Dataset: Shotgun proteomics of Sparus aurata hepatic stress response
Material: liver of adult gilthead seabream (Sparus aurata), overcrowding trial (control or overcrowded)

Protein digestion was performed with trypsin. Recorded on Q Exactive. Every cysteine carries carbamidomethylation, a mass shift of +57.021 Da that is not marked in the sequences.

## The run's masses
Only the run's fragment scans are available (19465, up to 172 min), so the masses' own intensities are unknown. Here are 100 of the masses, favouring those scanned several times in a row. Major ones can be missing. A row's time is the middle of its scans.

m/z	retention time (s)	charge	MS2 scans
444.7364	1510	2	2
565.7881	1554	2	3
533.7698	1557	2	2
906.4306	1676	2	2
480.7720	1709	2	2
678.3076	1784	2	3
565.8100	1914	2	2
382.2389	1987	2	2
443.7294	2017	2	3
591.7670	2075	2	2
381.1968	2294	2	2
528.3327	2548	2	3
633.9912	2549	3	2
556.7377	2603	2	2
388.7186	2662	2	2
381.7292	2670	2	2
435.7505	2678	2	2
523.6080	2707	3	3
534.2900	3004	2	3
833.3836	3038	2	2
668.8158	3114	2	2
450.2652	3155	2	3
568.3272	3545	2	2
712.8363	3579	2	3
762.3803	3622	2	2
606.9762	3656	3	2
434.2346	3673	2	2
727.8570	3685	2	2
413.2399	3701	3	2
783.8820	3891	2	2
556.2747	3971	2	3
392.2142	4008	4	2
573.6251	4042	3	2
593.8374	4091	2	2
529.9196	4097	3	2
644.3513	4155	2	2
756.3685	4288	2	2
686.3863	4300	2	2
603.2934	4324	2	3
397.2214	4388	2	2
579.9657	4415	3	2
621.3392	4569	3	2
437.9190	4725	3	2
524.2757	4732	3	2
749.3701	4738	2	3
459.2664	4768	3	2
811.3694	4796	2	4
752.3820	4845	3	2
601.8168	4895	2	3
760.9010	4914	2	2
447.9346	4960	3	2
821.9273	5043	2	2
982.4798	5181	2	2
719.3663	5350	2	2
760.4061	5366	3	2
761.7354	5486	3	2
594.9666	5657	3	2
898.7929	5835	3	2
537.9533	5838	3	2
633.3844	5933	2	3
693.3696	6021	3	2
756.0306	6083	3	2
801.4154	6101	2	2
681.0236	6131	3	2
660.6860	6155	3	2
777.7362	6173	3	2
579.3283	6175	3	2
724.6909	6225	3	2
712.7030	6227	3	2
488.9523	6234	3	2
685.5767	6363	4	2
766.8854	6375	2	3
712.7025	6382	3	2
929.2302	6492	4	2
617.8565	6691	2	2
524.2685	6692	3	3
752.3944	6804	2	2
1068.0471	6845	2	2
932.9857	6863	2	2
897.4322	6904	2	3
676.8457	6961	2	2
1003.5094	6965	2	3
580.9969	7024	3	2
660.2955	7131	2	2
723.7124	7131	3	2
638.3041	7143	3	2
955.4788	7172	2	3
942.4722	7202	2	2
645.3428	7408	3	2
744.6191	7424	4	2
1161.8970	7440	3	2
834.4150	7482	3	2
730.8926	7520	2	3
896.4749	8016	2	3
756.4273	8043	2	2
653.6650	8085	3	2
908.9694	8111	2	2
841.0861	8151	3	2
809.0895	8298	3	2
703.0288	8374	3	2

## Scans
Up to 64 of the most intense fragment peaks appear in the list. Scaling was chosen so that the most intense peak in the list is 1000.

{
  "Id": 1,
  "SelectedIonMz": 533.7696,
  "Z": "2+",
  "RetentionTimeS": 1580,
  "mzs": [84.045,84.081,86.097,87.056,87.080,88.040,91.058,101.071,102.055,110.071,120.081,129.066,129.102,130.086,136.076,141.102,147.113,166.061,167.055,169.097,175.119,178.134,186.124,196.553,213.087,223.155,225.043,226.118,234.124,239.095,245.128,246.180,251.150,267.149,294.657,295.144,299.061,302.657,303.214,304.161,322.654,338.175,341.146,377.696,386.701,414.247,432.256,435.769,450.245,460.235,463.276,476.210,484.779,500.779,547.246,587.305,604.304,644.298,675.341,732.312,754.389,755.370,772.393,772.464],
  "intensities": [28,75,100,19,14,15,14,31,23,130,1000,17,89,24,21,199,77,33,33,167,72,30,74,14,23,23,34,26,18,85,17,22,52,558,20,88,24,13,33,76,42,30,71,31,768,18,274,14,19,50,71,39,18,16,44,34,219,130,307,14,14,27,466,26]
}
Fragment ions: 147.11 y1; 303.21 y2; 432.26 y3; 604.30 y5; 302.66 y5++; 675.34 y6; 338.18 y6++; 772.39 y7; 386.70 y7++; 460.24 y8++; 295.14 b2; 129.10 y1-H2O; 130.09 y1-NH3; 414.25 y3-H2O; 754.39 y7-H2O; 755.37 y7-NH3; 377.70 y7-H2O++; 267.15 a2; 101.07 int AG-CO; 129.07 int AG; 141.10 int PA-CO; 169.10 int PA; 226.12 int PAG; 245.13 int FP; 341.15 int PAGD; 84.05 E-H2O immonium; 84.08 K-NH3 immonium; 88.04 D immonium; 102.06 E immonium; 120.08 F immonium
Peptide call: FFPAGDERK
Conf.: firm

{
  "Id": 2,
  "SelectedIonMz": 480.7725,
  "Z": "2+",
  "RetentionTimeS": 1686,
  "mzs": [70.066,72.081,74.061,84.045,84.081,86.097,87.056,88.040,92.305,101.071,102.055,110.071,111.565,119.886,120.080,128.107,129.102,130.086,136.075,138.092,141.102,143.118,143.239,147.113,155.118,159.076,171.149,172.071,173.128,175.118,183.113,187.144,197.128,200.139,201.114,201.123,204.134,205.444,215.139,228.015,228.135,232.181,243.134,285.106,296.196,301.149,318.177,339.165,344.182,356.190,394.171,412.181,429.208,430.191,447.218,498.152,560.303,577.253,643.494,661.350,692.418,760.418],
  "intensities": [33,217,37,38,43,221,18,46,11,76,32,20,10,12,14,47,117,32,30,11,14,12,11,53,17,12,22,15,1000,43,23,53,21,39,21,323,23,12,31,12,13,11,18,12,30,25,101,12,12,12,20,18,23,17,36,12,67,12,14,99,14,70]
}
Fragment ions: 147.11 y1; 204.13 y2; 318.18 y3; 447.22 y4; 560.30 y5; 661.35 y6; 760.42 y7; 201.12 b2; 129.10 y1-H2O; 130.09 y1-NH3; 301.15 y3-NH3; 429.21 y4-H2O; 430.19 y4-NH3; 183.11 b2-H2O; 74.06 a1; 173.13 a2; 172.07 int NG; 187.14 int TL-CO; 197.13 int TL-H2O; 215.14 int TL; 243.13 int LE; 344.18 int TLE; 72.08 V immonium; 84.05 E-H2O immonium; 84.08 K-NH3 immonium; 86.10 L/I immonium; 87.06 N immonium; 102.06 E immonium
Peptide call: TVVTLENGK
Conf.: firm

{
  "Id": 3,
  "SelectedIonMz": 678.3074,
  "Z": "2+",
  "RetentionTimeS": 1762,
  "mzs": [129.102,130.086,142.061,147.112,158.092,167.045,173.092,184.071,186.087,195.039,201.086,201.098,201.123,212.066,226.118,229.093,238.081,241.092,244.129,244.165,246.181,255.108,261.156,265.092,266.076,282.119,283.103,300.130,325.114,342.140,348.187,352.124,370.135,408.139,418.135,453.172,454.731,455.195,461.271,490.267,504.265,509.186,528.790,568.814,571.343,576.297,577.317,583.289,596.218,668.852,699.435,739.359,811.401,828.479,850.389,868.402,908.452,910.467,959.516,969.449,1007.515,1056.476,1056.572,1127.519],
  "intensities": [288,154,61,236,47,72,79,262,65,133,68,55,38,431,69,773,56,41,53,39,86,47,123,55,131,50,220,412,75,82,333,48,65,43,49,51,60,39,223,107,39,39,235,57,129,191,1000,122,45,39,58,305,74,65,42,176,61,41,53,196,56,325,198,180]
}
Fragment ions: 147.11 y1; 261.16 y2; 348.19 y3; 461.27 y4; 576.30 y5; 739.36 y6; 868.40 y7; 969.45 y8; 1056.48 y9; 1127.52 y10; 229.09 b2; 300.13 b3; 129.10 y1-H2O; 130.09 y1-NH3; 244.13 y2-NH3; 850.39 y7-H2O; 212.07 b2-NH3; 282.12 b3-H2O; 283.10 b3-NH3; 370.14 b4-NH3; 201.10 a2; 158.09 int NA-CO; 186.09 int NA; 201.12 int LS; 408.14 int EYD; 509.19 int TEYD
Peptide call: NNASTEYDLSNK
Conf.: firm

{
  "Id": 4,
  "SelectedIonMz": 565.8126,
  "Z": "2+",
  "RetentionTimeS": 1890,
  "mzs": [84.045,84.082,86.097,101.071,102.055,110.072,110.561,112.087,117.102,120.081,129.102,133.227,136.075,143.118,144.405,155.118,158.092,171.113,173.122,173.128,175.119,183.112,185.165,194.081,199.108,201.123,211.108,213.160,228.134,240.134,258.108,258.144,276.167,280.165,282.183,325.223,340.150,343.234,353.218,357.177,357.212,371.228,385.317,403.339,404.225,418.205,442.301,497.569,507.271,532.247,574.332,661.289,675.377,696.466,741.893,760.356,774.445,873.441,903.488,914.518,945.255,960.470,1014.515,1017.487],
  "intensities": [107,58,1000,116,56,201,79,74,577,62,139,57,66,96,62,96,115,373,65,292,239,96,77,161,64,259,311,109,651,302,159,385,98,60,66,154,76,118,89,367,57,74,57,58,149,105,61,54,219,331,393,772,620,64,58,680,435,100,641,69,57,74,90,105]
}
Fragment ions: 175.12 y1; 276.17 y2; 404.23 y3; 574.33 y5; 675.38 y6; 774.45 y7; 903.49 y8; 228.13 b2; 357.18 b3; 158.09 y1-NH3; 1014.52 y9-NH3; 507.27 y9-H2O++; 211.11 b2-NH3; 340.15 b3-NH3; 143.12 int GL-CO; 171.11 int GL; 173.13 int VT-CO; 183.11 int VT-H2O; 201.12 int VT; 240.13 int VTG-H2O; 258.11 int QE; 258.14 int VTG; 371.23 int VTGL; 84.05 E-H2O immonium; 86.10 L/I immonium; 101.07 Q immonium; 102.06 E immonium; 112.09 R-NH3 immonium
Peptide call: VQEVTGLQTR
Conf.: firm

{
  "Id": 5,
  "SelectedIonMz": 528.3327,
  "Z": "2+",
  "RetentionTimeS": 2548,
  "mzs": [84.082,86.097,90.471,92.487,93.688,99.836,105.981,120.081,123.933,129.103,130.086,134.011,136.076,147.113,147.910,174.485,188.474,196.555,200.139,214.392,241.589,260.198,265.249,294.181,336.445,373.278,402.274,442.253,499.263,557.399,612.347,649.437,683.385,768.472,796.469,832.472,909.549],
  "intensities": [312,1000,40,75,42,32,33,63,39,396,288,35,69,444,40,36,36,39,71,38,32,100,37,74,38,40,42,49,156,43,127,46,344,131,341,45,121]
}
Fragment ions: 147.11 y1; 260.20 y2; 373.28 y3; 557.40 y5; 499.26 b4; 612.35 b5; 683.39 b6; 796.47 b7; 909.55 b8; 129.10 y1-H2O; 130.09 y1-NH3; 768.47 y7-H2O; 84.08 K-NH3 immonium; 86.10 L/I immonium
Peptide call: IRNDIALIK
Conf.: firm

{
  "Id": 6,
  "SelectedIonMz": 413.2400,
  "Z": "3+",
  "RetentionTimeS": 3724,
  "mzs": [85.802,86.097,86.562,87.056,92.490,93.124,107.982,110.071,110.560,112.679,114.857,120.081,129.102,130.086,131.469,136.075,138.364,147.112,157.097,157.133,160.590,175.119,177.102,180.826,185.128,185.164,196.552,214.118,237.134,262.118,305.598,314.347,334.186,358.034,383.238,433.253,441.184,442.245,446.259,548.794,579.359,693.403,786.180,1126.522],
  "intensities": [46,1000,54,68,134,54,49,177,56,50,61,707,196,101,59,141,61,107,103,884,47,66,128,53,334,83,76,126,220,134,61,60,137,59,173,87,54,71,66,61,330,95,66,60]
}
Fragment ions: 147.11 y1; 383.24 y3; 579.36 y5; 693.40 y6; 185.13 b2; 129.10 y1-H2O; 130.09 y1-NH3; 157.13 a2; 157.10 int VG; 214.12 int VGG; 237.13 int VH; 262.12 int FN; 334.19 int PVH; 433.25 int PVHV; 86.10 L/I immonium; 87.06 N immonium; 110.07 H immonium; 120.08 F immonium
Peptide call: ALVGGFNPVHVK
Conf.: good

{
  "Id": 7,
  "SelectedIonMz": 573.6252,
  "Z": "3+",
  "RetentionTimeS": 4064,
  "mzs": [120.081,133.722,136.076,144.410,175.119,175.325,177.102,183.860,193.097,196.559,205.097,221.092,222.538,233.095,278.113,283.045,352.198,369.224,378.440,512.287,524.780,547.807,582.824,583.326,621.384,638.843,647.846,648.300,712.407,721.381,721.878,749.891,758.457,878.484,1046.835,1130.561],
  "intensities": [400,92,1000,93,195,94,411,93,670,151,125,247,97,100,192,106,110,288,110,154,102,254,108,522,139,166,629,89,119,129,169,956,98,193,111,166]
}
Fragment ions: 175.12 y1; 369.22 y3; 512.29 y8++; 547.81 y9++; 583.33 y10++; 647.85 y11++; 721.38 y12++; 749.89 y13++; 221.09 b2; 278.11 b3; 352.20 y3-NH3; 621.38 y5-NH3; 878.48 y7-NH3; 638.84 y11-H2O++; 193.10 a2; 177.10 int GF-CO; 205.10 int GF; 120.08 F immonium; 136.08 Y immonium; 721.88 y12++ iso1
Peptide call: GYGFEAAQEQLRPPR
Conf.: firm

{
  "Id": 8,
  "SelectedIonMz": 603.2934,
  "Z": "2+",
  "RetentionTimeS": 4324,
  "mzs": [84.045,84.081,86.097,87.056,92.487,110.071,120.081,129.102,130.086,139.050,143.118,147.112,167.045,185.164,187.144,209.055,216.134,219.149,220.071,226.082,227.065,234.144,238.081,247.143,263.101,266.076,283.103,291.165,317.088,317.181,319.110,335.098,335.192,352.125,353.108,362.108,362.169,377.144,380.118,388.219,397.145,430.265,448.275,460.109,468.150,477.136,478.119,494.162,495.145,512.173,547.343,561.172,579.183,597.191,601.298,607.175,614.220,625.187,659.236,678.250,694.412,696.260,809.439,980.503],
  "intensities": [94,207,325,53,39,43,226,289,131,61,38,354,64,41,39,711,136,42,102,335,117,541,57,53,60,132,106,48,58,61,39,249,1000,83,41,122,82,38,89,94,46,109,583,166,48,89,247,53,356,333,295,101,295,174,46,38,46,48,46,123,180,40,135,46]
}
Fragment ions: 147.11 y1; 234.14 y2; 335.19 y3; 448.28 y4; 547.34 y5; 694.41 y6; 809.44 y7; 980.50 y9; 226.08 b2; 283.10 b3; 397.15 b4; 512.17 b5; 659.24 b6; 129.10 y1-H2O; 130.09 y1-NH3; 216.13 y2-H2O; 317.18 y3-H2O; 430.27 y4-H2O; 209.06 b2-NH3; 266.08 b3-NH3; 380.12 b4-NH3; 494.16 b5-H2O; 495.15 b5-NH3; 84.05 a1; 219.15 int FV-CO; 247.14 int FV; 263.10 int DF; 362.17 int DFV; 377.14 int NDF; 84.08 K-NH3 immonium; 86.10 L/I immonium; 87.06 N immonium; 120.08 F immonium
Peptide call: (pyro)-QNGNDFVITSK
Conf.: firm

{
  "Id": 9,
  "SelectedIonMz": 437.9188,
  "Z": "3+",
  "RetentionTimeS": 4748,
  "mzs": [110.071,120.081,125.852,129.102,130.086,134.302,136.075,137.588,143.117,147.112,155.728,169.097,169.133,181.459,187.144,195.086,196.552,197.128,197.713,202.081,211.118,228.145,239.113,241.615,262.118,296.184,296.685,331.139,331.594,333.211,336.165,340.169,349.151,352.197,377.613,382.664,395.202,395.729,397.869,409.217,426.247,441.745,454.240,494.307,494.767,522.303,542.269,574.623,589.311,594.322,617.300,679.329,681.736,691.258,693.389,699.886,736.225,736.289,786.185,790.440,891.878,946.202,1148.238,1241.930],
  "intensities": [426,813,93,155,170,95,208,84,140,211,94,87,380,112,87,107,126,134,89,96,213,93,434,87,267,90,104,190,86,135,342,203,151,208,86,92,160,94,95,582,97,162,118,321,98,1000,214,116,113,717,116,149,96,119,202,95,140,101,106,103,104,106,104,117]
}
Fragment ions: 147.11 y1; 333.21 y3; 594.32 y5; 693.39 y6; 790.44 y7; 395.73 y7++; 239.11 b2; 352.20 b3; 409.22 b4; 522.30 b5; 129.10 y1-H2O; 130.09 y1-NH3; 211.12 a2; 494.31 a5; 169.13 int PV-CO; 197.13 int PV; 202.08 int NS; 262.12 int FN; 331.14 int FNS-H2O; 349.15 int FNS; 110.07 H immonium; 120.08 F immonium
Peptide call: THLGLPVFNSVK
Conf.: firm

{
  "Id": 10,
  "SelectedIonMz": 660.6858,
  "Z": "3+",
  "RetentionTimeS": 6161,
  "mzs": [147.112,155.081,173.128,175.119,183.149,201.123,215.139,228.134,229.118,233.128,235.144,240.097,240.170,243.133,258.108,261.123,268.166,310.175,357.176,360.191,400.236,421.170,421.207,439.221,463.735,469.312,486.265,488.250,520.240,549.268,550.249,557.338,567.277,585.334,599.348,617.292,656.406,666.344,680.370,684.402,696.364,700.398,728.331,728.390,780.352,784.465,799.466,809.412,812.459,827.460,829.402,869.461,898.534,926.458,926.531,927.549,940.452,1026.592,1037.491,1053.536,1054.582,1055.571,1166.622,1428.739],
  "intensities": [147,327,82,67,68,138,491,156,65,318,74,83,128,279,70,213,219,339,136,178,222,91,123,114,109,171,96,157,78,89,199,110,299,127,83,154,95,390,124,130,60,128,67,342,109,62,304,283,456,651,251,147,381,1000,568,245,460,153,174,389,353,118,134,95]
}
Fragment ions: 147.11 y1; 310.18 y2; 439.22 y3; 567.28 y4; 666.34 y5; 829.40 y6; 926.46 y7; 463.74 y7++; 869.46 y14++; 243.13 b2; 599.35 b5; 728.39 b6; 827.46 b7; 926.53 b8; 1054.58 b9; 421.21 y3-H2O; 549.27 y4-H2O; 550.25 y4-NH3; 1037.49 y8-NH3; 215.14 a2; 700.40 a6; 799.47 a7; 898.53 a8; 1026.59 a9; 173.13 int SL-CO; 201.12 int SL; 228.13 int VQ; 229.12 int EV; 233.13 int PY-CO; 240.10 int QE-H2O; 258.11 int QE; 261.12 int PY; 357.18 int VQE; 360.19 int PYV; 421.17 int QEY; 486.27 int ESLR; 488.25 int VQPY; 520.24 int YVQE; 617.29 int PYVQE; 780.35 int PYVQEY
Peptide call: LESLREVVQPYVQEYK
Conf.: firm

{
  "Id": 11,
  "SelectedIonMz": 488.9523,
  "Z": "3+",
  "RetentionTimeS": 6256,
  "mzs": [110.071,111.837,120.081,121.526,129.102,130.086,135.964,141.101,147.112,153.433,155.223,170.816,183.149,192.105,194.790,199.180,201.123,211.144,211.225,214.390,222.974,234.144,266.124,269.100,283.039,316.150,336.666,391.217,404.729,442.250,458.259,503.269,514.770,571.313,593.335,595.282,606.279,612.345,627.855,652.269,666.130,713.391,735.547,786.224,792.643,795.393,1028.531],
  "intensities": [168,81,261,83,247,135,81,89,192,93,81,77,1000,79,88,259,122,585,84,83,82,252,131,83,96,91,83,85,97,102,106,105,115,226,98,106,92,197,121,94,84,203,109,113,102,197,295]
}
Fragment ions: 147.11 y1; 234.14 y2; 612.35 y5; 713.39 y6; 1028.53 y9; 514.77 y9++; 571.31 y10++; 627.86 y11++; 211.14 b2; 129.10 y1-H2O; 130.09 y1-NH3; 458.26 y4-NH3; 183.15 a2; 201.12 int LS; 266.12 int HQ; 316.15 int LSD; 110.07 H immonium
Peptide call: IPLLSDLTHQISK
Conf.: firm

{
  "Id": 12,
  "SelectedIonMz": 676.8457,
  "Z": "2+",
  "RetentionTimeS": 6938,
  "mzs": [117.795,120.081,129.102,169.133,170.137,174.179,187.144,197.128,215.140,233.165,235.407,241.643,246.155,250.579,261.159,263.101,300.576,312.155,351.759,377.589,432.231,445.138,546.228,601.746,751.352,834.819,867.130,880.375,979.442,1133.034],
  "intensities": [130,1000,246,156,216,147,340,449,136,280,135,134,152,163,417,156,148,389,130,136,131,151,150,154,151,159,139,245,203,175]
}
Fragment ions: 246.16 y2; 880.38 y7; 979.44 y8; 261.16 b2; 233.17 a2; 120.08 F immonium
Peptide call: FLLVNFEDEAR
Conf.: good

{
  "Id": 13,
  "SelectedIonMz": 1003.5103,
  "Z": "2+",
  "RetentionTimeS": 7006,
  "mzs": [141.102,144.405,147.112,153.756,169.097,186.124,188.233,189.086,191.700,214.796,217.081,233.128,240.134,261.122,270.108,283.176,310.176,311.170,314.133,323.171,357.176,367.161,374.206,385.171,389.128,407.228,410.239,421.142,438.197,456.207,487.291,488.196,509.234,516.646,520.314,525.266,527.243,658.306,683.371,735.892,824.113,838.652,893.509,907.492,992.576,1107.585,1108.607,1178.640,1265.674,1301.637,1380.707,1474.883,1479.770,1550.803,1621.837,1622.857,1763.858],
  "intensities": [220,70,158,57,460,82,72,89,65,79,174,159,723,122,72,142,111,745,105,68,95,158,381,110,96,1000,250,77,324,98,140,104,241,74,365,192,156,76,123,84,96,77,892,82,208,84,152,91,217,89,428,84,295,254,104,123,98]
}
Fragment ions: 147.11 y1; 310.18 y2; 407.23 y3; 520.31 y4; 683.37 y5; 893.51 y7; 992.58 y8; 1178.64 y10; 1265.67 y11; 1380.71 y12; 1479.77 y13; 1550.80 y14; 1621.84 y15; 217.08 b2; 314.13 b3; 385.17 b4; 456.21 b5; 527.24 b6; 367.16 b4-H2O; 438.20 b5-H2O; 509.23 b6-H2O; 189.09 a2; 357.18 a4; 141.10 int PA-CO; 169.10 int PA; 233.13 int PY-CO; 240.13 int PAA; 261.12 int PY; 311.17 int PAAA; 374.21 int PLY; 389.13 int DSAD; 410.24 int PAAAV; 487.29 int PLYL; 525.27 int PAAAVD
Peptide call: SEPAAAVDSADVPLYLPYK
Conf.: firm

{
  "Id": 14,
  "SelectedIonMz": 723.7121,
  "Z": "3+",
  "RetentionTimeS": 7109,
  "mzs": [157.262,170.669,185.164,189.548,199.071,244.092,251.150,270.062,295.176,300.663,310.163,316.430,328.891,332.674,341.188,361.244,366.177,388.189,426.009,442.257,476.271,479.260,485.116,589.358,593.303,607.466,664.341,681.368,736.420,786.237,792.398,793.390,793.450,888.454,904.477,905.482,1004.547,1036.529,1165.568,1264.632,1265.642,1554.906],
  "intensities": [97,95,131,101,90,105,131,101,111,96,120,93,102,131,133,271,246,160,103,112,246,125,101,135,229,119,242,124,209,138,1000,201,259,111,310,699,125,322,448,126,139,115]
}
Fragment ions: 361.24 y3; 476.27 y4; 589.36 y5; 736.42 y6; 793.45 y7; 1036.53 y9; 1165.57 y10; 1264.63 y11; 251.15 b2; 366.18 b3; 479.26 b4; 593.30 b5; 664.34 b6; 332.67 b6++; 792.40 b7; 905.48 b8; 1004.55 b9; 904.48 y8-NH3; 388.19 b7-NH3++; 888.45 b8-NH3; 244.09 int DQ; 1265.64 y11 iso1
Peptide call: LHDINAQLVEDQGFLDTLK
Conf.: firm

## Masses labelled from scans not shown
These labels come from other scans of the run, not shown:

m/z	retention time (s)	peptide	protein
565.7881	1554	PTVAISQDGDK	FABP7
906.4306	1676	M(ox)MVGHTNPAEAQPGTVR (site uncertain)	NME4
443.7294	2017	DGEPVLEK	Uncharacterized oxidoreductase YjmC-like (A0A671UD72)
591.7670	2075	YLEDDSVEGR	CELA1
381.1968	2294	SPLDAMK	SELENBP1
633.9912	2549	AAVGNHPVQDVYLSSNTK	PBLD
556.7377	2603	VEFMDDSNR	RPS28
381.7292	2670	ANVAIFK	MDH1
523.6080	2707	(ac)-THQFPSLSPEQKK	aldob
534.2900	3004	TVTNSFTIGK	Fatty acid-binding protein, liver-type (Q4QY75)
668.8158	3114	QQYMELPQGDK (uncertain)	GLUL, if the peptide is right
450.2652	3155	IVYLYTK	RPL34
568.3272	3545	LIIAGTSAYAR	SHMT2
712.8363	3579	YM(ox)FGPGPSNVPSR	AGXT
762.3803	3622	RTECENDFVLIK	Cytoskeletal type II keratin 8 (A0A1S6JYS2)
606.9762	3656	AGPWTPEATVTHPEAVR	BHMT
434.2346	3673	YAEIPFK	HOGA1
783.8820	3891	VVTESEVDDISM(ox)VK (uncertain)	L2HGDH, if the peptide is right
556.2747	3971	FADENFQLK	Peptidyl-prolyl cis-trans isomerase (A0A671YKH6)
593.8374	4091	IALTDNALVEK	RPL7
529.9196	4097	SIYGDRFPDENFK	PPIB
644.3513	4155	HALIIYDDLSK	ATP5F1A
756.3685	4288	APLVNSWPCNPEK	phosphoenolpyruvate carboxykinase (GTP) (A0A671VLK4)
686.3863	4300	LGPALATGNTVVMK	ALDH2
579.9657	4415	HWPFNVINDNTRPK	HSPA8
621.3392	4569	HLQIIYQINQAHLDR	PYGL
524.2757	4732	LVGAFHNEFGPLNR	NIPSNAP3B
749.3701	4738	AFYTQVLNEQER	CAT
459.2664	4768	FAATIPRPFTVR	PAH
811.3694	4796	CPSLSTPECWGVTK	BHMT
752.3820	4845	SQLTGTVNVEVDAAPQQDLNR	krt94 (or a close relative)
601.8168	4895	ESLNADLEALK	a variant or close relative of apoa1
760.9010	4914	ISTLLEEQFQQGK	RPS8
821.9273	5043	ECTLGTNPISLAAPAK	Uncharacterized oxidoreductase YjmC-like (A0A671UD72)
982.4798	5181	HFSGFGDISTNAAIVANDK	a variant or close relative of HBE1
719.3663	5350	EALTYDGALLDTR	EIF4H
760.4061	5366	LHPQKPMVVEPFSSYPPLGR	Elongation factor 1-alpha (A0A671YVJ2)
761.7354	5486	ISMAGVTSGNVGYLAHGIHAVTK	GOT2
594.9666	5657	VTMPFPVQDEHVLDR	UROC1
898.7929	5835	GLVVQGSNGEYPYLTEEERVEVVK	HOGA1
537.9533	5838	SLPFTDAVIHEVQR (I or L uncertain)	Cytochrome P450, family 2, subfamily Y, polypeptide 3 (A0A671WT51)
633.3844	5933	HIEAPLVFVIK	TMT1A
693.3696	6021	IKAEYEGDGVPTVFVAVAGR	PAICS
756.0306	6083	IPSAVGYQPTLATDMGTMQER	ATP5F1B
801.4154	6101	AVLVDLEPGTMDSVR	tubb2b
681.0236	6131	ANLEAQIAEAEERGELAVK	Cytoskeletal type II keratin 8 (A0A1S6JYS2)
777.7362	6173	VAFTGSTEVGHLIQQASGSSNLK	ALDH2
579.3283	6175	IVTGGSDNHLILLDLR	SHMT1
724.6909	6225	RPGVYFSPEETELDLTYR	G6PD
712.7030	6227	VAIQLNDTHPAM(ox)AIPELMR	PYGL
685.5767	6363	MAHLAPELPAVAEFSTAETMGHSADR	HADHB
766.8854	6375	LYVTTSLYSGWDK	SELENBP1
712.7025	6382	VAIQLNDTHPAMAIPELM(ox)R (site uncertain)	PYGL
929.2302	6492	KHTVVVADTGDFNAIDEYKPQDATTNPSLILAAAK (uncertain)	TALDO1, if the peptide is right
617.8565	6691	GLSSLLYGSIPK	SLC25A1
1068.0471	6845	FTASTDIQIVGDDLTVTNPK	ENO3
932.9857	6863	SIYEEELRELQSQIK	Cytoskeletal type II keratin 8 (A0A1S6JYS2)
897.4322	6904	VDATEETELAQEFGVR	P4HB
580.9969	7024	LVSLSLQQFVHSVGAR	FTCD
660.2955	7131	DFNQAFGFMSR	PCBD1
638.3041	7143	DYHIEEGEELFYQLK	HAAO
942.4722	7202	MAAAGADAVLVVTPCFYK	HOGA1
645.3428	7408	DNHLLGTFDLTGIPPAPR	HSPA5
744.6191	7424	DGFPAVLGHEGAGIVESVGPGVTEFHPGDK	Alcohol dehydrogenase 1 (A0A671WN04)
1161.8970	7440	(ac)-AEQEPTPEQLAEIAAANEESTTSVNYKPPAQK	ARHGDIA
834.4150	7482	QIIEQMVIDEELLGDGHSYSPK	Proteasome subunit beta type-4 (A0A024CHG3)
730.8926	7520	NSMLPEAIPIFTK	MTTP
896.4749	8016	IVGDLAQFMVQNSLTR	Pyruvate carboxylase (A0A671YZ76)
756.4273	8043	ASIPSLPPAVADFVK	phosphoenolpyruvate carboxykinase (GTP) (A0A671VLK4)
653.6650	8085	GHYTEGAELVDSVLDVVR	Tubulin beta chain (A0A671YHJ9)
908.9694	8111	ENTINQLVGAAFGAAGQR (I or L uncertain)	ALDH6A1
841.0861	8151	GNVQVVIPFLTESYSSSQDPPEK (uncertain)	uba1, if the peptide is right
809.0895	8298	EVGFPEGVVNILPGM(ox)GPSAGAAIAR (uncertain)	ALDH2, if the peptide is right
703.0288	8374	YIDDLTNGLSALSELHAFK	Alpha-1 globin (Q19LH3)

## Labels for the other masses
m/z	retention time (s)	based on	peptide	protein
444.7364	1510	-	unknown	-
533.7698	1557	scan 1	FFPAGDERK	P4HB
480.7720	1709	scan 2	TVVTLENGK	fabp4a
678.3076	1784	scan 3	NNASTEYDLSNK	RPL3
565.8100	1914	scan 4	VQEVTGLQTR	Ribosome binding protein 1b (A0A671V3Q8)
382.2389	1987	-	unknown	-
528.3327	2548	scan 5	IRNDIALIK	pancreatic elastase II (A0A671X997)
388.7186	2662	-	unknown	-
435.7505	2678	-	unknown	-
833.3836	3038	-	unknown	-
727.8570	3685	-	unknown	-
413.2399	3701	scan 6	ALVGGFNPVHVK	SELENBP1
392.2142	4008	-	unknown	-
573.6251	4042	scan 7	GYGFEAAQEQLRPPR	UPB1
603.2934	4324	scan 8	(pyro)-QNGNDFVITSK	Fatty acid-binding protein, liver-type (Q4QY75)
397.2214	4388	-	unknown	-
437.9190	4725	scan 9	THLGLPVFNSVK	SUCLG1
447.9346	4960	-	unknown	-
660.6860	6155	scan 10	LESLREVVQPYVQEYK	apoa1
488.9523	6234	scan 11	IPLLSDLTHQISK	PRDX4
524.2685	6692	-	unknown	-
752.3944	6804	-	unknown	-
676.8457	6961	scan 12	FLLVNFEDEAR	SEC31B
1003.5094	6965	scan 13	SEPAAAVDSADVPLYLPYK	RRBP1
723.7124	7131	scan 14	LHDINAQLVEDQGFLDTLK	AP1B1
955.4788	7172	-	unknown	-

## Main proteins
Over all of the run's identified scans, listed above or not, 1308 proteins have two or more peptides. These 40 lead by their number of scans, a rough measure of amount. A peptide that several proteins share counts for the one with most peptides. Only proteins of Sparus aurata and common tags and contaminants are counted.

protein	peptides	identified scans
Fatty acid-binding protein, liver-type (Q4QY75)	15	187
Alpha-1,4 glucan phosphorylase (PYGL, A0A671WEA0)	56	132
Actin gamma 1 (actb2, A0A671WC55)	26	132
Ba1 globin, like (HBE1, A0A671UR14)	16	113
Uncharacterized oxidoreductase YjmC-like (LOC115587339, A0A671UD72)	22	106
Pyruvate carboxylase (PC, A0A671YZ76)	53	105
Elongation factor 1-alpha (LOC115578802, A0A671YVJ2)	22	100
Myosin-9 (MYH9, A0A671YF98)	70	92
Protein disulfide-isomerase (P4HB, A0A671TLY7)	35	90
Fructose-bisphosphate aldolase B (aldob, P53447)	30	86
Cytoskeletal type II keratin 8 (A0A1S6JYS2)	35	84
Isocitrate dehydrogenase [NADP] (IDH1, A0A671YFF8)	26	83
Aldehyde dehydrogenase 1 family member L1 (ALDH1L1, A0A671UEE5)	47	78
ATP synthase subunit beta (ATP5F1B, A0A671YXY2)	27	77
Cellular retinoic acid-binding protein 1 (H-FABP, M9P0N9)	13	77
phosphoenolpyruvate carboxykinase (GTP) (LOC115570473, A0A671VLK4)	30	75
Methanethiol oxidase (SELENBP1, A0A671U4Y0)	29	73
Carboxylesterase type B domain-containing protein (A0A671U713)	33	68
Keratin 15 (krt94, A0A671TYG4)	28	67
Beta-enolase (ENO3, A0A671TWN1)	18	67
Spectrin alpha chain, non-erythrocytic 1 (SPTAN1, A0A671Y1K4)	56	65
glutathione transferase (gstt1a, A0A671X715)	14	64
Cellular retinoic acid-binding protein 1 (FABP7, A0A671TSV1)	12	64
Ribosome binding protein 1a (RRBP1, A0A671YV38)	42	62
Protein disulfide-isomerase (PDIA3, A0A671XUZ4)	33	62
Endoplasmic reticulum chaperone BIP (HSPA5, A0A671V0X6)	31	61
Vitellogenin domain-containing protein (apobb.1, A0A671W882)	52	60
Complement C3-like (LOC115582874, A0A671YQN5)	50	60
ATP synthase subunit alpha (ATP5F1A, A0A671TQ15)	27	59
Glyceraldehyde-3-phosphate dehydrogenase (GAPDH, A0A671WIK2)	20	59
Cytoplasmic aconitate hydratase (ACO1, A0A671UBD4)	32	58
Betaine homocysteine methyltransferase (BHMT, Q1KMD2)	19	57
Keratin 18a, tandem duplicate 1 (LOC115585319, A0A671U6B7)	31	56
Tubulin beta chain (A0A671YHJ9)	21	55
Endoplasmin (HSP90B1, A0A671XH81)	35	52
Vigilin (HDLBP, A0A671VJ82)	41	51
Bifunctional purine biosynthesis protein ATIC (ATIC, A0A671WYC6)	30	50
Apolipoprotein A-I (apoa1, O42175)	22	49
3-hydroxyanthranilate 3,4-dioxygenase (HAAO, A0A671V7P0)	15	48
Tubulin alpha chain (LOC115585223, A0A671V2Y1)	29	46